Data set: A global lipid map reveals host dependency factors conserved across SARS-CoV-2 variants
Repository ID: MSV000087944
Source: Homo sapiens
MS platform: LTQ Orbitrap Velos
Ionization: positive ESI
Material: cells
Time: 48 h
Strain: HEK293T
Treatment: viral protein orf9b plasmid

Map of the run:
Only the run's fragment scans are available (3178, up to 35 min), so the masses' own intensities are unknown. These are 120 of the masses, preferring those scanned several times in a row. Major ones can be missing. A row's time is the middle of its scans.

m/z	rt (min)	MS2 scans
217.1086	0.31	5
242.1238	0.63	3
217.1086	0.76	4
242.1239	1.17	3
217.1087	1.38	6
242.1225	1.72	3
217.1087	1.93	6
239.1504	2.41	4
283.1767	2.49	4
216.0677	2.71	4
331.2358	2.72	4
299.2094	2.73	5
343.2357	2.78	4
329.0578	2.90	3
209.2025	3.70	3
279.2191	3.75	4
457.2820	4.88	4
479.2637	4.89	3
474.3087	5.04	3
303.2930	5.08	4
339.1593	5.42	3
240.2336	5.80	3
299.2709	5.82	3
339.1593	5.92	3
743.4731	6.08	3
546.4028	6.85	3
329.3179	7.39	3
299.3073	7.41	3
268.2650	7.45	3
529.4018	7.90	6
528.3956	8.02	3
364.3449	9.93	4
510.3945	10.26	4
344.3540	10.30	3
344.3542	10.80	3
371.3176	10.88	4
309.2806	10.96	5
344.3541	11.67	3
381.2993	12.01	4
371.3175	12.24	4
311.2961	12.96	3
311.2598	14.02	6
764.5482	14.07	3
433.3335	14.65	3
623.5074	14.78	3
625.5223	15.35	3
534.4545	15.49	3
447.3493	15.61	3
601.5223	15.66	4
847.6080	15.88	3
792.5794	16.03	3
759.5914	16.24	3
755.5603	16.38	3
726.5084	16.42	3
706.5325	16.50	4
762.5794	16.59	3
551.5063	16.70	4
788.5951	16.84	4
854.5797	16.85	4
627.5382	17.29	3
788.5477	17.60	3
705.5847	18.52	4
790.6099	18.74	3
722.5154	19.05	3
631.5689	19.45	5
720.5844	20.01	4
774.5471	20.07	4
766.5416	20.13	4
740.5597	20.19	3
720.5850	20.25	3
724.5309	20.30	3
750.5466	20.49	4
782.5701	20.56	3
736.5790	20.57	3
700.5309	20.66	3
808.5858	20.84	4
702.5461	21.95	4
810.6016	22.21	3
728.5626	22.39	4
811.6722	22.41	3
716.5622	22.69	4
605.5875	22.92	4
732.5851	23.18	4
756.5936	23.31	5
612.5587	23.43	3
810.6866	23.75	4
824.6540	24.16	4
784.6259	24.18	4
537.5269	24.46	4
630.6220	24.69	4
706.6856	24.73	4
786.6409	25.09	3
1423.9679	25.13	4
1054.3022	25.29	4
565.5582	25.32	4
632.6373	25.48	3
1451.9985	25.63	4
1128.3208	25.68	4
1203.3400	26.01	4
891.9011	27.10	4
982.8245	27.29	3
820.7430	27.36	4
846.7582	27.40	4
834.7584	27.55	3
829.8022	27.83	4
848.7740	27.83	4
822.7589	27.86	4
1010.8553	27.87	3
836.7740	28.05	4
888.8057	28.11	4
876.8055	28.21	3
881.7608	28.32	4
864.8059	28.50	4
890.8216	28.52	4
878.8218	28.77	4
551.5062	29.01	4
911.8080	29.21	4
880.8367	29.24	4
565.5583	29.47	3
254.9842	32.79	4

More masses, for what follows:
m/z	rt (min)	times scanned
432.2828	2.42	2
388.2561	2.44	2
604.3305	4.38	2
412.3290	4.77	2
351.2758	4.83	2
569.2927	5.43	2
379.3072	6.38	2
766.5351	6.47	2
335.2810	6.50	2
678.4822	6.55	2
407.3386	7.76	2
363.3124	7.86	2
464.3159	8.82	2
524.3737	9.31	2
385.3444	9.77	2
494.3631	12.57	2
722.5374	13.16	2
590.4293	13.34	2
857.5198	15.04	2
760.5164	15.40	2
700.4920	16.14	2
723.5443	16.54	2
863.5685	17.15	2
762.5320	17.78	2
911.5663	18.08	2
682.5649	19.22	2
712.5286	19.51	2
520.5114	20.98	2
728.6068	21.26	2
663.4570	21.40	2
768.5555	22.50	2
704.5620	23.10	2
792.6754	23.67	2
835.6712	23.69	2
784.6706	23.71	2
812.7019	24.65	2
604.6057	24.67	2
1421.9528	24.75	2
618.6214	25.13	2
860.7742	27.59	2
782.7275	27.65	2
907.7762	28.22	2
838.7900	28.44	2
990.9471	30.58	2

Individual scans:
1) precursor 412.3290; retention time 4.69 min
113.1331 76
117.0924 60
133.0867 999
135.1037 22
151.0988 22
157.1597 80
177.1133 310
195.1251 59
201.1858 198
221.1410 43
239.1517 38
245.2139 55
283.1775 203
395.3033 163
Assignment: Tentatively CCCCCCCCOCCOCCOCCOCCOCCOCCO (C20H42O7, [M+NH4]+).
Fragment ions: 395.3033 = C20H43O7+ (loss of NH3); 283.1775 = C12H27O7+; 201.1858 = C12H25O2+; 177.1133 = C8H17O4+; 157.1597 = C10H21O+; 133.0867 = C6H13O3+; 117.0924 = C6H13O2+; 113.1331 = C8H17+
Possible structures for C20H42O7 [M+NH4]+ (probability): CCCCCCCCOCCOCCOCCOCCOCCOCCO 0.54; none of these 0.46

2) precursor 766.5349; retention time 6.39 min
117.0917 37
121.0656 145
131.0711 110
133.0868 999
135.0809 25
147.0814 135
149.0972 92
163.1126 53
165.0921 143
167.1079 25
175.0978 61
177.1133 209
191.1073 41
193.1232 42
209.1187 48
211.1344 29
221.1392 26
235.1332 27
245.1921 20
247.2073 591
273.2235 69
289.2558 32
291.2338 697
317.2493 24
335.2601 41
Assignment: [M+NH4]+ of C39H72O13; a weak lead is CCCCCCCCCc1ccc(OCCOCCOCCOCCOCCOCCOCCOCCOCCOCCOCCOCCO)cc1 or something close to it. Class: Phenol ethers.
Fragment ions: 335.2601 = C21H35O3+; 291.2338 = C19H31O2+; 273.2235 = C19H29O+; 247.2073 = C17H27O+; 209.1187 = C12H17O3+; 193.1232 = C12H17O2+; 191.1073 = C12H15O2+; 177.1133 = C8H17O4+; 175.0978 = C8H15O4+; 165.0921 = C10H13O2+; 163.1126 = C11H15O+; 149.0972 = C10H13O+; 147.0814 = C10H11O+; 133.0868 = C6H13O3+; 131.0711 = C6H11O3+; 121.0656 = C8H9O+
Possible structures for C39H72O13 [M+NH4]+ (probability): CCCCCCCCCc1ccc(OCCOCCOCCOCCOCCOCCOCCOCCOCCOCCOCCOCCO)cc1 0.36; CCC(C)CCC(CC)c1ccc(OCCOCCOCCOCCOCCOCCOCCOCCOCCOCCOCCOCCO)cc1 0.04; CCCCCCC(C)(C)c1ccc(OCCOCCOCCOCCOCCOCCOCCOCCOCCOCCOCCOCCO)cc1 0.03; none of these 0.57

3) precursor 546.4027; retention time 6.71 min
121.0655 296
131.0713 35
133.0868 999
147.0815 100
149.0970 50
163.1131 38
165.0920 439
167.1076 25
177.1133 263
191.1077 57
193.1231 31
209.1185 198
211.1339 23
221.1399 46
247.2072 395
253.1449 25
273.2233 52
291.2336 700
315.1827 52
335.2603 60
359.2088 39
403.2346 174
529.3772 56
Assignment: [M+NH4]+ of C29H52O8; a weak lead is CCCCCCCCCc1ccc(OCCOCCOCCOCCOCCOCCOCCO)cc1 or something close to it.
Fragment ions: 529.3772 = C29H53O8+ (loss of NH3); 403.2346 = C20H35O8+; 315.1827 = C16H27O6+; 291.2336 = C19H31O2+; 273.2233 = C19H29O+; 247.2072 = C17H27O+; 209.1185 = C12H17O3+; 191.1077 = C12H15O2+; 165.0920 = C10H13O2+; 149.0970 = C10H13O+; 147.0815 = C10H11O+; 121.0655 = C8H9O+
Possible structures for C29H52O8 [M+NH4]+ (probability): CCCCCCCCCc1ccc(OCCOCCOCCOCCOCCOCCOCCO)cc1 0.21; CCCCCCC(C)(C)c1ccc(OCCOCCOCCOCCOCCOCCOCCO)cc1 0.17; none of these 0.62

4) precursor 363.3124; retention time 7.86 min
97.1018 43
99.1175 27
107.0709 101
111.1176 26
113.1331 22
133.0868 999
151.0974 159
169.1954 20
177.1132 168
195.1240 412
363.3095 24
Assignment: 3,6,9,12-Tetraoxatetracosan-1-ol, C20H42O5, [M+H]+, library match (level 2). SMILES CCCCCCCCCCCCOCCOCCOCCOCCO The spectrum does not place double bonds or branches.
Fragment ions: 363.3095 = C20H43O5+ (precursor); 195.1240 = C8H19O5+; 169.1954 = C12H25+; 151.0974 = C6H15O4+

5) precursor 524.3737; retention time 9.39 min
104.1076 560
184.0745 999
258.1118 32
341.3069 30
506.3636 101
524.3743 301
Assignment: Fragments are those of a lysophosphatidylcholine. Mass fits LPC 18:0, C26H54NO7P, as [M+H]+. Branching and the place of the chain on the backbone are not determined.
Fragment ions: 524.3743 = C26H55NO7P+ (precursor); 506.3636 = C26H53NO6P+ (loss of H2O); 184.0745 = C5H15NO4P+; 104.1076 = C5H14NO+

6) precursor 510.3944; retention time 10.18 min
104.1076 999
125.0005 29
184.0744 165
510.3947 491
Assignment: Probably LPC O-18:0, C26H56NO6P, as [M+H]+.
Fragment ions: 510.3947 = C26H57NO6P+ (precursor); 184.0744 = C5H15NO4P+; 104.1076 = C5H14NO+

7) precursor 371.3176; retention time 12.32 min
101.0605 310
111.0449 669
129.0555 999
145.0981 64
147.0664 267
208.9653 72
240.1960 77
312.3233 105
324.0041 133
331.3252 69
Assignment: Likely Di(2-ethylhexyl) adipate, CCCCC(CC)COC(=O)CCCCC(=O)OCC(CC)CCCC (C22H42O4, [M+H]+). Class: Fatty Acyls.
Fragment ions: 147.0664 = C6H11O4+; 129.0555 = C6H9O3+; 111.0449 = C6H7O2+; 101.0605 = C5H9O2+
Possible structures for C22H42O4 [M+H]+ (probability): Di(2-ethylhexyl) adipate, CCCCC(CC)COC(=O)CCCCC(=O)OCC(CC)CCCC 0.74; Dioctyl adipate, CCCCCCCCOC(=O)CCCCC(=O)OCCCCCCCC 0.07; none of these 0.19

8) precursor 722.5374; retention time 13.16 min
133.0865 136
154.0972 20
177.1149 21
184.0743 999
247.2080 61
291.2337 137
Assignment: Probably PS O-32:0, C38H76NO9P, as [M+H]+.
Fragment ions: 291.2337 = C19H31O2+; 247.2080 = C17H27O+; 184.0743 = C5H15NO4P+

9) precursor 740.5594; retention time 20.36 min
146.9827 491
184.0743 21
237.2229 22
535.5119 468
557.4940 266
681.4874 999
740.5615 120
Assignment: A weak lead: PC O-32:1, C40H80NO7P, [M+Na]+.
Fragment ions: 740.5615 = C40H80NNaO7P+ (precursor); 681.4874 = C37H71NaO7P+ (loss of C3H9N); 557.4940 = C35H66NaO3+; 535.5119 = C35H67O3+; 146.9827 = C2H5NaO4P+

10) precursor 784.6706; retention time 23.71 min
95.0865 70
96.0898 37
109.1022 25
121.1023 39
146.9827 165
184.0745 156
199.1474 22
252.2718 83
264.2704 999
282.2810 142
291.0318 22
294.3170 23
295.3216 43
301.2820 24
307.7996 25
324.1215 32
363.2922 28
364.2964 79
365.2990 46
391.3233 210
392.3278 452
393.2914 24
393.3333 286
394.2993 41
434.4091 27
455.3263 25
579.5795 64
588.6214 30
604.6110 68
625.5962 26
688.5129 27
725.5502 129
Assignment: Level 3: HexCer 18:1;O2/22:0 | C46H89NO8 | [M+H]+. Double-bond positions are not determined.
Fragment ions: 391.3233 = C25H43O3+; 282.2810 = C18H36NO+; 264.2704 = C18H34N+; 95.0865 = C7H11+

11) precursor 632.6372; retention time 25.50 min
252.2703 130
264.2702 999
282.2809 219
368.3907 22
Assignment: ceramide; Cer 18:1;O2/24:0; C42H83NO3; [M+H-H2O]+. Double-bond positions are not determined.
Fragment ions: 282.2809 = C18H36NO+; 264.2702 = C18H34N+; 252.2703 = C17H34N+

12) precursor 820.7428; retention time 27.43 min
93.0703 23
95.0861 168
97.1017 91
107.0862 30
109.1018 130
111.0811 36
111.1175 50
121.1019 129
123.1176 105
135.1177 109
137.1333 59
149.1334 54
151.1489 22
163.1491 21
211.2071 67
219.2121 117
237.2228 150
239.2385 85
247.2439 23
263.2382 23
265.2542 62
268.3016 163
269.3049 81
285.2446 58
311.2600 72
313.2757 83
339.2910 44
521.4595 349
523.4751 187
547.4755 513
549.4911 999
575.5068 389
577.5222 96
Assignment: [M+NH4]+ of TG 48:2, C51H94O6 (rule-based lipid annotation). Sum composition; the individual chains are not resolved.
Fragment ions: 577.5222 = C37H69O4+; 575.5068 = C37H67O4+; 549.4911 = C35H65O4+; 547.4755 = C35H63O4+; 523.4751 = C33H63O4+; 521.4595 = C33H61O4+; 339.2910 = C21H39O3+; 313.2757 = C19H37O3+; 311.2600 = C19H35O3+; 285.2446 = C17H33O3+; 268.3016 = C18H38N+; 265.2542 = C18H33O+; 239.2385 = C16H31O+; 237.2228 = C16H29O+; 219.2121 = C16H27+; 211.2071 = C14H27O+; 149.1334 = C11H17+; 137.1333 = C10H17+; 135.1177 = C10H15+; 123.1176 = C9H15+; 121.1019 = C9H13+; 111.1175 = C8H15+; 109.1018 = C8H13+; 97.1017 = C7H13+; 95.0861 = C7H11+

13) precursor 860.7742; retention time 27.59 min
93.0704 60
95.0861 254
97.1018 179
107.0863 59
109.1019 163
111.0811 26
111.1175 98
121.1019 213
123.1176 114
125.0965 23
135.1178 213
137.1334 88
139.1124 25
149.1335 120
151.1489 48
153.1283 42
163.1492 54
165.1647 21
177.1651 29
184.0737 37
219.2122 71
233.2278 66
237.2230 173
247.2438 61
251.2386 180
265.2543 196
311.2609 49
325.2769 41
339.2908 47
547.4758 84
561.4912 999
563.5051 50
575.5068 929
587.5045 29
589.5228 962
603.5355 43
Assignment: [M+NH4]+ of TG 51:3, C54H98O6 (rule-based lipid annotation).
Fragment ions: 589.5228 = C38H69O4+; 575.5068 = C37H67O4+; 563.5051 = C36H67O4+; 561.4912 = C36H65O4+; 547.4758 = C35H63O4+; 339.2908 = C21H39O3+; 311.2609 = C19H35O3+; 265.2543 = C18H33O+; 251.2386 = C17H31O+; 247.2438 = C18H31+; 237.2230 = C16H29O+; 233.2278 = C17H29+; 219.2122 = C16H27+; 163.1492 = C12H19+; 153.1283 = C10H17O+; 151.1489 = C11H19+; 149.1335 = C11H17+; 137.1334 = C10H17+; 135.1178 = C10H15+; 123.1176 = C9H15+; 121.1019 = C9H13+; 111.1175 = C8H15+; 109.1019 = C8H13+; 107.0863 = C8H11+; 97.1018 = C7H13+; 95.0861 = C7H11+; 93.0704 = C7H9+

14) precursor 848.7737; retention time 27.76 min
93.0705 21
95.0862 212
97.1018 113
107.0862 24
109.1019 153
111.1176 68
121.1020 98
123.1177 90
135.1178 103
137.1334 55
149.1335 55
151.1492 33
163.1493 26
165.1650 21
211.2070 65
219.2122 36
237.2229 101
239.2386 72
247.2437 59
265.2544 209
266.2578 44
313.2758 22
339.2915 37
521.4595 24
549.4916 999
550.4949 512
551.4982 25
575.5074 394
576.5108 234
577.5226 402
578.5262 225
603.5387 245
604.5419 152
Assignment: [M+NH4]+ of TG 50:2, C53H98O6 (rule-based lipid annotation).
Fragment ions: 603.5387 = C39H71O4+; 577.5226 = C37H69O4+; 575.5074 = C37H67O4+; 549.4916 = C35H65O4+; 265.2544 = C18H33O+; 247.2437 = C18H31+; 239.2386 = C16H31O+; 237.2229 = C16H29O+; 211.2070 = C14H27O+; 149.1335 = C11H17+; 137.1334 = C10H17+; 135.1178 = C10H15+; 123.1177 = C9H15+; 121.1020 = C9H13+; 111.1176 = C8H15+; 109.1019 = C8H13+; 97.1018 = C7H13+; 95.0862 = C7H11+

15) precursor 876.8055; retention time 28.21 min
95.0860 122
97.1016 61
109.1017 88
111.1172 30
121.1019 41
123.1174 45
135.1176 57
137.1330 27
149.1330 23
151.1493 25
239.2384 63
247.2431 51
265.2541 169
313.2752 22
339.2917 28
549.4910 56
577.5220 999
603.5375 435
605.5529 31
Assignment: [M+NH4]+ of TG 52:2, C55H102O6 (rule-based lipid annotation).
Fragment ions: 603.5375 = C39H71O4+; 577.5220 = C37H69O4+; 549.4910 = C35H65O4+; 265.2541 = C18H33O+; 247.2431 = C18H31+; 239.2384 = C16H31O+; 135.1176 = C10H15+; 123.1174 = C9H15+; 121.1019 = C9H13+; 109.1017 = C8H13+; 97.1016 = C7H13+; 95.0860 = C7H11+

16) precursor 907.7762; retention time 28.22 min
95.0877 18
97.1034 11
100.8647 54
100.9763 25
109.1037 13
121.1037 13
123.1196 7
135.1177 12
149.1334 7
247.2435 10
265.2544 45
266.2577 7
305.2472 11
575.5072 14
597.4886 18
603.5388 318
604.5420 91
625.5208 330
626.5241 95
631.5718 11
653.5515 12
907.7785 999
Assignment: C57H104O6, [M+Na]+: TG 54:3 or an isomer (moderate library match). Compound class: triacylglycerol.
Fragment ions: 907.7785 = C57H104NaO6+ (precursor); 603.5388 = C39H71O4+; 305.2472 = C18H34NaO2+; 265.2544 = C18H33O+; 247.2435 = C18H31+; 149.1334 = C11H17+; 135.1177 = C10H15+

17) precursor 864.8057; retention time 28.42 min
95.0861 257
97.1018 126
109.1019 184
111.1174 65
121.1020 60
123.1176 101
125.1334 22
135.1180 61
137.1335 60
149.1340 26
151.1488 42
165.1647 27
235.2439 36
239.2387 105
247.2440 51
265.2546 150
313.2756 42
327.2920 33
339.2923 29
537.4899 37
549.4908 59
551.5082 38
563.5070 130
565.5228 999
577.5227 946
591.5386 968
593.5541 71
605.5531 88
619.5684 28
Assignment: [M+NH4]+ of TG 51:1, C54H102O6 (rule-based lipid annotation). Sum composition; the individual chains are not resolved.
Fragment ions: 605.5531 = C39H73O4+; 593.5541 = C38H73O4+; 591.5386 = C38H71O4+; 577.5227 = C37H69O4+; 565.5228 = C36H69O4+; 563.5070 = C36H67O4+; 549.4908 = C35H65O4+; 313.2756 = C19H37O3+; 265.2546 = C18H33O+; 247.2440 = C18H31+; 239.2387 = C16H31O+; 151.1488 = C11H19+; 137.1335 = C10H17+; 135.1180 = C10H15+; 123.1176 = C9H15+; 121.1020 = C9H13+; 111.1174 = C8H15+; 109.1019 = C8H13+; 97.1018 = C7H13+; 95.0861 = C7H11+

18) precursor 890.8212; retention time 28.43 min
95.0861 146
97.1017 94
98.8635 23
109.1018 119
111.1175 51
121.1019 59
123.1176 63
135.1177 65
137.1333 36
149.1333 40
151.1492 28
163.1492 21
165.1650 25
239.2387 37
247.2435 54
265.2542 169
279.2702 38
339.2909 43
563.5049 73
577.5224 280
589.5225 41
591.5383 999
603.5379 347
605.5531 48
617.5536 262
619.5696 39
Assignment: Level 3: TG 53:2 | C56H104O6 | [M+NH4]+.
Fragment ions: 617.5536 = C40H73O4+; 605.5531 = C39H73O4+; 603.5379 = C39H71O4+; 591.5383 = C38H71O4+; 589.5225 = C38H69O4+; 577.5224 = C37H69O4+; 563.5049 = C36H67O4+; 339.2909 = C21H39O3+; 265.2542 = C18H33O+; 247.2435 = C18H31+; 149.1333 = C11H17+; 135.1177 = C10H15+; 123.1176 = C9H15+; 121.1019 = C9H13+; 111.1175 = C8H15+; 109.1018 = C8H13+; 97.1017 = C7H13+; 95.0861 = C7H11+

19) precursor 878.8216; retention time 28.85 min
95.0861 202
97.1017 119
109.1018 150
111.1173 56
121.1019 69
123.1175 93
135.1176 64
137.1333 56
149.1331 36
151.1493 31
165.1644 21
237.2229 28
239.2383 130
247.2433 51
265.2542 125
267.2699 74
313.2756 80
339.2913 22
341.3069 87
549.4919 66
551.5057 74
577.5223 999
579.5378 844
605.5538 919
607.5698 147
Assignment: [M+NH4]+ of TG 52:1, C55H104O6 (rule-based lipid annotation).
Fragment ions: 607.5698 = C39H75O4+; 605.5538 = C39H73O4+; 579.5378 = C37H71O4+; 577.5223 = C37H69O4+; 551.5057 = C35H67O4+; 549.4919 = C35H65O4+; 341.3069 = C21H41O3+; 313.2756 = C19H37O3+; 267.2699 = C18H35O+; 265.2542 = C18H33O+; 247.2433 = C18H31+; 239.2383 = C16H31O+; 137.1333 = C10H17+; 135.1176 = C10H15+; 123.1175 = C9H15+; 121.1019 = C9H13+; 111.1173 = C8H15+; 109.1018 = C8H13+; 97.1017 = C7H13+; 95.0861 = C7H11+

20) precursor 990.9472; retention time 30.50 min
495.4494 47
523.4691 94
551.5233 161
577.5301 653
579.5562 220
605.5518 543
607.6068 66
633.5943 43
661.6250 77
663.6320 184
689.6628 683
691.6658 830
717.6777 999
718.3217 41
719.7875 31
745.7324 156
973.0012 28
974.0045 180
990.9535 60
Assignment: Lipid: TG 60:1 (C63H120O6, [M+NH4]+). Sum composition; the individual chains are not resolved.
Fragment ions: 990.9535 = C63H124NO6+ (precursor); 717.6777 = C47H89O4+; 691.6658 = C45H87O4+; 663.6320 = C43H83O4+; 607.6068 = C40H79O3+; 605.5518 = C39H73O4+

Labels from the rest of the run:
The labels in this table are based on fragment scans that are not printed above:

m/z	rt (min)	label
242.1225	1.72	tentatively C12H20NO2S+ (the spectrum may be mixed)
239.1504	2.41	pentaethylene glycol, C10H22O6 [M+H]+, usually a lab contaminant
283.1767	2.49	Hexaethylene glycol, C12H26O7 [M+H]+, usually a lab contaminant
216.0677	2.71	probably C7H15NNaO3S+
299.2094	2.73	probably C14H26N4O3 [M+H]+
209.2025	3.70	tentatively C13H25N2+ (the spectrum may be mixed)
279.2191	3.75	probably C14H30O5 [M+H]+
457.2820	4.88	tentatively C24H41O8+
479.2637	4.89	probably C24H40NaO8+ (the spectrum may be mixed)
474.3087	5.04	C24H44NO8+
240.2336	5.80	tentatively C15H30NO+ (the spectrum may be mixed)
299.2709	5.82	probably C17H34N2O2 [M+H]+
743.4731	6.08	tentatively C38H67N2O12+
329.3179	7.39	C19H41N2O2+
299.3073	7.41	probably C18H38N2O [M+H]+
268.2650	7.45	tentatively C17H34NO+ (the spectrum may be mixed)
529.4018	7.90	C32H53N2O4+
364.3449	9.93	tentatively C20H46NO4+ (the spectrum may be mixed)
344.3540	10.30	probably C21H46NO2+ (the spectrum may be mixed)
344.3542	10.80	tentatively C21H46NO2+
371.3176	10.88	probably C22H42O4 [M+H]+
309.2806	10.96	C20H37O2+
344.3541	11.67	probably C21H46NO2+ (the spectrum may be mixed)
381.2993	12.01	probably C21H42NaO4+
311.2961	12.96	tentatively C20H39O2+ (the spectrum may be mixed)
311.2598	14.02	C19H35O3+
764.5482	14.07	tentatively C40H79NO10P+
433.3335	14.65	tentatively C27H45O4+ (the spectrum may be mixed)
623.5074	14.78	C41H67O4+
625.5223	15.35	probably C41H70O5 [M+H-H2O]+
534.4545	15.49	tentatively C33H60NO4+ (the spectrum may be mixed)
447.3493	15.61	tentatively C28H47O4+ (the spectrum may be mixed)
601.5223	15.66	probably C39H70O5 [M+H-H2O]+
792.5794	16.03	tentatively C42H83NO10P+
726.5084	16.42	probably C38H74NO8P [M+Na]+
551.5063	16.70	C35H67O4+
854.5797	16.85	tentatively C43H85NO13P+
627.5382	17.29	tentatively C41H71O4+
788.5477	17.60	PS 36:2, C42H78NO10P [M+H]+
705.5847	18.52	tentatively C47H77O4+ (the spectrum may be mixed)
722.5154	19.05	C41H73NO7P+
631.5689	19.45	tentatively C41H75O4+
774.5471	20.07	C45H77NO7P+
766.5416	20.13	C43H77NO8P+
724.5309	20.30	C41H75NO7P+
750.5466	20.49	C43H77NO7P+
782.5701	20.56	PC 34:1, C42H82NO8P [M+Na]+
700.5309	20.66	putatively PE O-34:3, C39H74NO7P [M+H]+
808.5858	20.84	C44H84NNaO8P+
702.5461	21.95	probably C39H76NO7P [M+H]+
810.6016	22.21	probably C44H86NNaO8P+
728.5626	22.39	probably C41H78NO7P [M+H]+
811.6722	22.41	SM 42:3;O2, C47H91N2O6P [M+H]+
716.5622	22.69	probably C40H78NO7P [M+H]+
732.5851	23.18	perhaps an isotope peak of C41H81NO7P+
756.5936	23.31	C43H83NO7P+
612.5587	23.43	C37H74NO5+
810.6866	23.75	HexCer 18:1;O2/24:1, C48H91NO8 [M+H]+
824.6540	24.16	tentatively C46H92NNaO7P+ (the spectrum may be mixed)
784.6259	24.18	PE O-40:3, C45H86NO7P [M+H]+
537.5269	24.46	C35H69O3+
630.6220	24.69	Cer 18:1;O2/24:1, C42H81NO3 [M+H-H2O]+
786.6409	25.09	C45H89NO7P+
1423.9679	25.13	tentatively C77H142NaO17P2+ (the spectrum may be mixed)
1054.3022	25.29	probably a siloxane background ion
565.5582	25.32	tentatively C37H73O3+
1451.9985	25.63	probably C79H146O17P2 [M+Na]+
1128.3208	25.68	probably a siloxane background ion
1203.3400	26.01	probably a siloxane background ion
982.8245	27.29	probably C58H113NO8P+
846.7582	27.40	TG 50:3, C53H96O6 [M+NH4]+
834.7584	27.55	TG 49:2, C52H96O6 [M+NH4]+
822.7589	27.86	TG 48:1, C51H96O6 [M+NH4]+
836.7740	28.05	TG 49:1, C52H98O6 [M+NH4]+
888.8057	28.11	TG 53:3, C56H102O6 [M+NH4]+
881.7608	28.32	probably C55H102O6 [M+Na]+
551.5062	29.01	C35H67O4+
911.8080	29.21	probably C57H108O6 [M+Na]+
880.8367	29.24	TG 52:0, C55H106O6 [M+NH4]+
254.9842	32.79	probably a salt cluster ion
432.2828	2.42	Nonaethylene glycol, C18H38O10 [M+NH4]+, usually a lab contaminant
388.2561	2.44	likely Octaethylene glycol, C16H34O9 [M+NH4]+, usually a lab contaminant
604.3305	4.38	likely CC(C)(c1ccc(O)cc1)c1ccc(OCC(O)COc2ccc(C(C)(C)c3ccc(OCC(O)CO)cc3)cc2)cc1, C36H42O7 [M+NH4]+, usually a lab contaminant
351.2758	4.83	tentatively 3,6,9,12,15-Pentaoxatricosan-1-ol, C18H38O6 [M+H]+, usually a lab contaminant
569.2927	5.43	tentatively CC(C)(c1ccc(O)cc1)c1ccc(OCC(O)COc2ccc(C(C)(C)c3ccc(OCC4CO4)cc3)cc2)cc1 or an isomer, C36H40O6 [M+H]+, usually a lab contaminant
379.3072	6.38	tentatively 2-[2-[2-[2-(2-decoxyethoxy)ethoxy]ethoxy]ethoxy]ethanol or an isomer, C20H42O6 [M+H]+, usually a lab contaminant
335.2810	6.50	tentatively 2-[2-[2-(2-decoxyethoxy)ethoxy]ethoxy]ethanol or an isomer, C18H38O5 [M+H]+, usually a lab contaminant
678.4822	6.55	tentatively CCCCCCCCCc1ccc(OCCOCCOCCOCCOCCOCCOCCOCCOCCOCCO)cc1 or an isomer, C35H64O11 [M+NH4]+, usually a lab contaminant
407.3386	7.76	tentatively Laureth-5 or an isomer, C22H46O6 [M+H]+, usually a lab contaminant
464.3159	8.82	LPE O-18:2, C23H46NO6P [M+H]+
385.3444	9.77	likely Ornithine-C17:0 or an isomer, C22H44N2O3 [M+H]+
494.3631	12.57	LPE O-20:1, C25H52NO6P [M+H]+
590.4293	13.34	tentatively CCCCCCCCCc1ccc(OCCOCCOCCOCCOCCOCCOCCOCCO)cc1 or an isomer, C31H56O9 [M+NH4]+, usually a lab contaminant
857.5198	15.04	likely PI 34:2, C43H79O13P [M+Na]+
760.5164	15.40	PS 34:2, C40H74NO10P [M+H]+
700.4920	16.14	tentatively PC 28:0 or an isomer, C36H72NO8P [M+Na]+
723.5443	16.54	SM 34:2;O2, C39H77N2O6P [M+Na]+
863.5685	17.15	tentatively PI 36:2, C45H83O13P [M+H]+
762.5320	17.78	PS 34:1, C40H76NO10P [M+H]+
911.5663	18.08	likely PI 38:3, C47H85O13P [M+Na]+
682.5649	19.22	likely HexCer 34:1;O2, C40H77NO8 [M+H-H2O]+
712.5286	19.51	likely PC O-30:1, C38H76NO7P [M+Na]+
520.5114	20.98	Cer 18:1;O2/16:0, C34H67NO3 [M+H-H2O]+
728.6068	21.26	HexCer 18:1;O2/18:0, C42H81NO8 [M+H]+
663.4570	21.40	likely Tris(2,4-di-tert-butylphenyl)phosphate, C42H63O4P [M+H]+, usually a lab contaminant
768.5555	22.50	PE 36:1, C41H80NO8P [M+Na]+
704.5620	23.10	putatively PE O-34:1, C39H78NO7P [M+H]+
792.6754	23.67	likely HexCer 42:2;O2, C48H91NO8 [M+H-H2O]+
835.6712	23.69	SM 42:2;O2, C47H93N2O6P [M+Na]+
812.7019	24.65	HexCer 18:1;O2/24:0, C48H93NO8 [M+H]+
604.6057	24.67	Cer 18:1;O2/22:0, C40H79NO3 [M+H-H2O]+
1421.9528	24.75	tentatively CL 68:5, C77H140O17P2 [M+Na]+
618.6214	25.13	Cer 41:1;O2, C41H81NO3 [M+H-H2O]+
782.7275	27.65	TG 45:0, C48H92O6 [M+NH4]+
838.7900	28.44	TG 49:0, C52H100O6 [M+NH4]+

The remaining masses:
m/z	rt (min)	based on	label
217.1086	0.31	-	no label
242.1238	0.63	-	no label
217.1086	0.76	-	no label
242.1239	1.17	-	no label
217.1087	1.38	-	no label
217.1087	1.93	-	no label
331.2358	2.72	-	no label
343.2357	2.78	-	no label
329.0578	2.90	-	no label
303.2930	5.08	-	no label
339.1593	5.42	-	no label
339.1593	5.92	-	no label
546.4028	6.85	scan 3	tentatively CCCCCCCCCc1ccc(OCCOCCOCCOCCOCCOCCOCCO)cc1 or an isomer, C29H52O8 [M+NH4]+, usually a lab contaminant
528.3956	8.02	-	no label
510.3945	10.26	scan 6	likely LPC O-18:0, C26H56NO6P [M+H]+
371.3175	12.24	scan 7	likely Di(2-ethylhexyl) adipate, C22H42O4 [M+H]+, usually a lab contaminant
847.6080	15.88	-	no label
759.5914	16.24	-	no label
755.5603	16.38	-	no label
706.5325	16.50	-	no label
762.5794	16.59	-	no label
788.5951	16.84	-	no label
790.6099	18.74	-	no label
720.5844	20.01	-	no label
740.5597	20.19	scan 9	tentatively PC O-32:1, C40H80NO7P [M+Na]+
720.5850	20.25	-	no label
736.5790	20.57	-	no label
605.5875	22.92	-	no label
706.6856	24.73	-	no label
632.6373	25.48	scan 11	Cer 18:1;O2/24:0, C42H83NO3 [M+H-H2O]+
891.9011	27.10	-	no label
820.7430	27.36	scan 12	TG 48:2, C51H94O6 [M+NH4]+
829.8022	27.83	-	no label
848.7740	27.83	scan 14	TG 50:2, C53H98O6 [M+NH4]+
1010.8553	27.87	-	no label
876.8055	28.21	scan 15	TG 52:2, C55H102O6 [M+NH4]+
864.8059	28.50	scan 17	TG 51:1, C54H102O6 [M+NH4]+
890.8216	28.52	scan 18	TG 53:2, C56H104O6 [M+NH4]+
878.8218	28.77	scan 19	TG 52:1, C55H104O6 [M+NH4]+
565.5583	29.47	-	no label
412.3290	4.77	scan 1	tentatively CCCCCCCCOCCOCCOCCOCCOCCOCCO, C20H42O7 [M+NH4]+, usually a lab contaminant
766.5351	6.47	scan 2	tentatively CCCCCCCCCc1ccc(OCCOCCOCCOCCOCCOCCOCCOCCOCCOCCOCCOCCO)cc1 or an isomer, C39H72O13 [M+NH4]+, usually a lab contaminant
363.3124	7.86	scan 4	putatively 3,6,9,12-Tetraoxatetracosan-1-ol or an isomer, C20H42O5 [M+H]+, usually a lab contaminant
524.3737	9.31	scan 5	LPC 18:0, C26H54NO7P [M+H]+
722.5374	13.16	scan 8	likely PS O-32:0, C38H76NO9P [M+H]+
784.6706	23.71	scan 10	HexCer 18:1;O2/22:0, C46H89NO8 [M+H]+
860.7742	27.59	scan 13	TG 51:3, C54H98O6 [M+NH4]+
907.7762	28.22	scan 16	tentatively TG 54:3 or an isomer, C57H104O6 [M+Na]+
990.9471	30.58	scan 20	TG 60:1, C63H120O6 [M+NH4]+

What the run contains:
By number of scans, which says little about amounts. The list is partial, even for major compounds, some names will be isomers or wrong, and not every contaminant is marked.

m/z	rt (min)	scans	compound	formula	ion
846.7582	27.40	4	TG 50:3	C53H96O6	[M+NH4]+
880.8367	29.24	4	TG 52:0	C55H106O6	[M+NH4]+
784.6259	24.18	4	PE O-40:3	C45H86NO7P	[M+H]+
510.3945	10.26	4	likely LPC O-18:0	C26H56NO6P	[M+H]+
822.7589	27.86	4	TG 48:1	C51H96O6	[M+NH4]+
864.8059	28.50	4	TG 51:1	C54H102O6	[M+NH4]+
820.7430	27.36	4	TG 48:2	C51H94O6	[M+NH4]+
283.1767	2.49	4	Hexaethylene glycol, usually a lab contaminant	C12H26O7	[M+H]+
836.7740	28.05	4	TG 49:1	C52H98O6	[M+NH4]+
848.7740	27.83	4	TG 50:2	C53H98O6	[M+NH4]+
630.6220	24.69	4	Cer 18:1;O2/24:1	C42H81NO3	[M+H-H2O]+
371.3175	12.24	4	likely Di(2-ethylhexyl) adipate, usually a lab contaminant	C22H42O4	[M+H]+
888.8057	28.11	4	TG 53:3	C56H102O6	[M+NH4]+
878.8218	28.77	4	TG 52:1	C55H104O6	[M+NH4]+
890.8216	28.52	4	TG 53:2	C56H104O6	[M+NH4]+
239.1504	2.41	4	pentaethylene glycol, usually a lab contaminant	C10H22O6	[M+H]+
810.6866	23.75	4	HexCer 18:1;O2/24:1	C48H91NO8	[M+H]+
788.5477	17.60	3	PS 36:2	C42H78NO10P	[M+H]+
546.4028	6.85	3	tentatively CCCCCCCCCc1ccc(OCCOCCOCCOCCOCCOCCOCCO)cc1 or an isomer, usually a lab contaminant	C29H52O8	[M+NH4]+
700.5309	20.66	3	putatively PE O-34:3	C39H74NO7P	[M+H]+
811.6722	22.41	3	SM 42:3;O2	C47H91N2O6P	[M+H]+
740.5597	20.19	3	tentatively PC O-32:1	C40H80NO7P	[M+Na]+
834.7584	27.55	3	TG 49:2	C52H96O6	[M+NH4]+
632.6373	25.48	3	Cer 18:1;O2/24:0	C42H83NO3	[M+H-H2O]+
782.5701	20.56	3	PC 34:1	C42H82NO8P	[M+Na]+
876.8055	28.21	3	TG 52:2	C55H102O6	[M+NH4]+
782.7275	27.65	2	TG 45:0	C48H92O6	[M+NH4]+
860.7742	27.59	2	TG 51:3	C54H98O6	[M+NH4]+
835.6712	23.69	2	SM 42:2;O2	C47H93N2O6P	[M+Na]+
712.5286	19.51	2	likely PC O-30:1	C38H76NO7P	[M+Na]+
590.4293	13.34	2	tentatively CCCCCCCCCc1ccc(OCCOCCOCCOCCOCCOCCOCCOCCO)cc1 or an isomer, usually a lab contaminant	C31H56O9	[M+NH4]+
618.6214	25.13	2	Cer 41:1;O2	C41H81NO3	[M+H-H2O]+
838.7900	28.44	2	TG 49:0	C52H100O6	[M+NH4]+
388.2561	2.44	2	likely Octaethylene glycol, usually a lab contaminant	C16H34O9	[M+NH4]+
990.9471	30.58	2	TG 60:1	C63H120O6	[M+NH4]+
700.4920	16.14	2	tentatively PC 28:0 or an isomer	C36H72NO8P	[M+Na]+
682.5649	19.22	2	likely HexCer 34:1;O2	C40H77NO8	[M+H-H2O]+
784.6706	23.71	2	HexCer 18:1;O2/22:0	C46H89NO8	[M+H]+
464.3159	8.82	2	LPE O-18:2	C23H46NO6P	[M+H]+
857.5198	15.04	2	likely PI 34:2	C43H79O13P	[M+Na]+
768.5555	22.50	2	PE 36:1	C41H80NO8P	[M+Na]+
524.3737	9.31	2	LPC 18:0	C26H54NO7P	[M+H]+
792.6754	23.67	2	likely HexCer 42:2;O2	C48H91NO8	[M+H-H2O]+
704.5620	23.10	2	putatively PE O-34:1	C39H78NO7P	[M+H]+
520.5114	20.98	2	Cer 18:1;O2/16:0	C34H67NO3	[M+H-H2O]+
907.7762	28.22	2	tentatively TG 54:3 or an isomer	C57H104O6	[M+Na]+
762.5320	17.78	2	PS 34:1	C40H76NO10P	[M+H]+
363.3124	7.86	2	putatively 3,6,9,12-Tetraoxatetracosan-1-ol or an isomer, usually a lab contaminant	C20H42O5	[M+H]+
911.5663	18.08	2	likely PI 38:3	C47H85O13P	[M+Na]+
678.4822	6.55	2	tentatively CCCCCCCCCc1ccc(OCCOCCOCCOCCOCCOCCOCCOCCOCCOCCO)cc1 or an isomer, usually a lab contaminant	C35H64O11	[M+NH4]+
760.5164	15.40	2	PS 34:2	C40H74NO10P	[M+H]+
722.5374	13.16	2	likely PS O-32:0	C38H76NO9P	[M+H]+
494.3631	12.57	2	LPE O-20:1	C25H52NO6P	[M+H]+
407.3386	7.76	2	tentatively Laureth-5 or an isomer, usually a lab contaminant	C22H46O6	[M+H]+
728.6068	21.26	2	HexCer 18:1;O2/18:0	C42H81NO8	[M+H]+
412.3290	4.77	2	tentatively CCCCCCCCOCCOCCOCCOCCOCCOCCO, usually a lab contaminant	C20H42O7	[M+NH4]+
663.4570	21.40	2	likely Tris(2,4-di-tert-butylphenyl)phosphate, usually a lab contaminant	C42H63O4P	[M+H]+
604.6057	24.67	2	Cer 18:1;O2/22:0	C40H79NO3	[M+H-H2O]+
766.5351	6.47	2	tentatively CCCCCCCCCc1ccc(OCCOCCOCCOCCOCCOCCOCCOCCOCCOCCOCCOCCO)cc1 or an isomer, usually a lab contaminant	C39H72O13	[M+NH4]+
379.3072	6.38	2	tentatively 2-[2-[2-[2-(2-decoxyethoxy)ethoxy]ethoxy]ethoxy]ethanol or an isomer, usually a lab contaminant	C20H42O6	[M+H]+
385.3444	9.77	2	likely Ornithine-C17:0 or an isomer	C22H44N2O3	[M+H]+
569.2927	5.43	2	tentatively CC(C)(c1ccc(O)cc1)c1ccc(OCC(O)COc2ccc(C(C)(C)c3ccc(OCC4CO4)cc3)cc2)cc1 or an isomer, usually a lab contaminant	C36H40O6	[M+H]+
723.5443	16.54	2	SM 34:2;O2	C39H77N2O6P	[M+Na]+
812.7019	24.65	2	HexCer 18:1;O2/24:0	C48H93NO8	[M+H]+
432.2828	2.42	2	Nonaethylene glycol, usually a lab contaminant	C18H38O10	[M+NH4]+
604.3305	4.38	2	likely CC(C)(c1ccc(O)cc1)c1ccc(OCC(O)COc2ccc(C(C)(C)c3ccc(OCC(O)CO)cc3)cc2)cc1, usually a lab contaminant	C36H42O7	[M+NH4]+
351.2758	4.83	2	tentatively 3,6,9,12,15-Pentaoxatricosan-1-ol, usually a lab contaminant	C18H38O6	[M+H]+
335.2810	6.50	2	tentatively 2-[2-[2-(2-decoxyethoxy)ethoxy]ethoxy]ethanol or an isomer, usually a lab contaminant	C18H38O5	[M+H]+
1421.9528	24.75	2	tentatively CL 68:5	C77H140O17P2	[M+Na]+
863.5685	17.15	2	tentatively PI 36:2	C45H83O13P	[M+H]+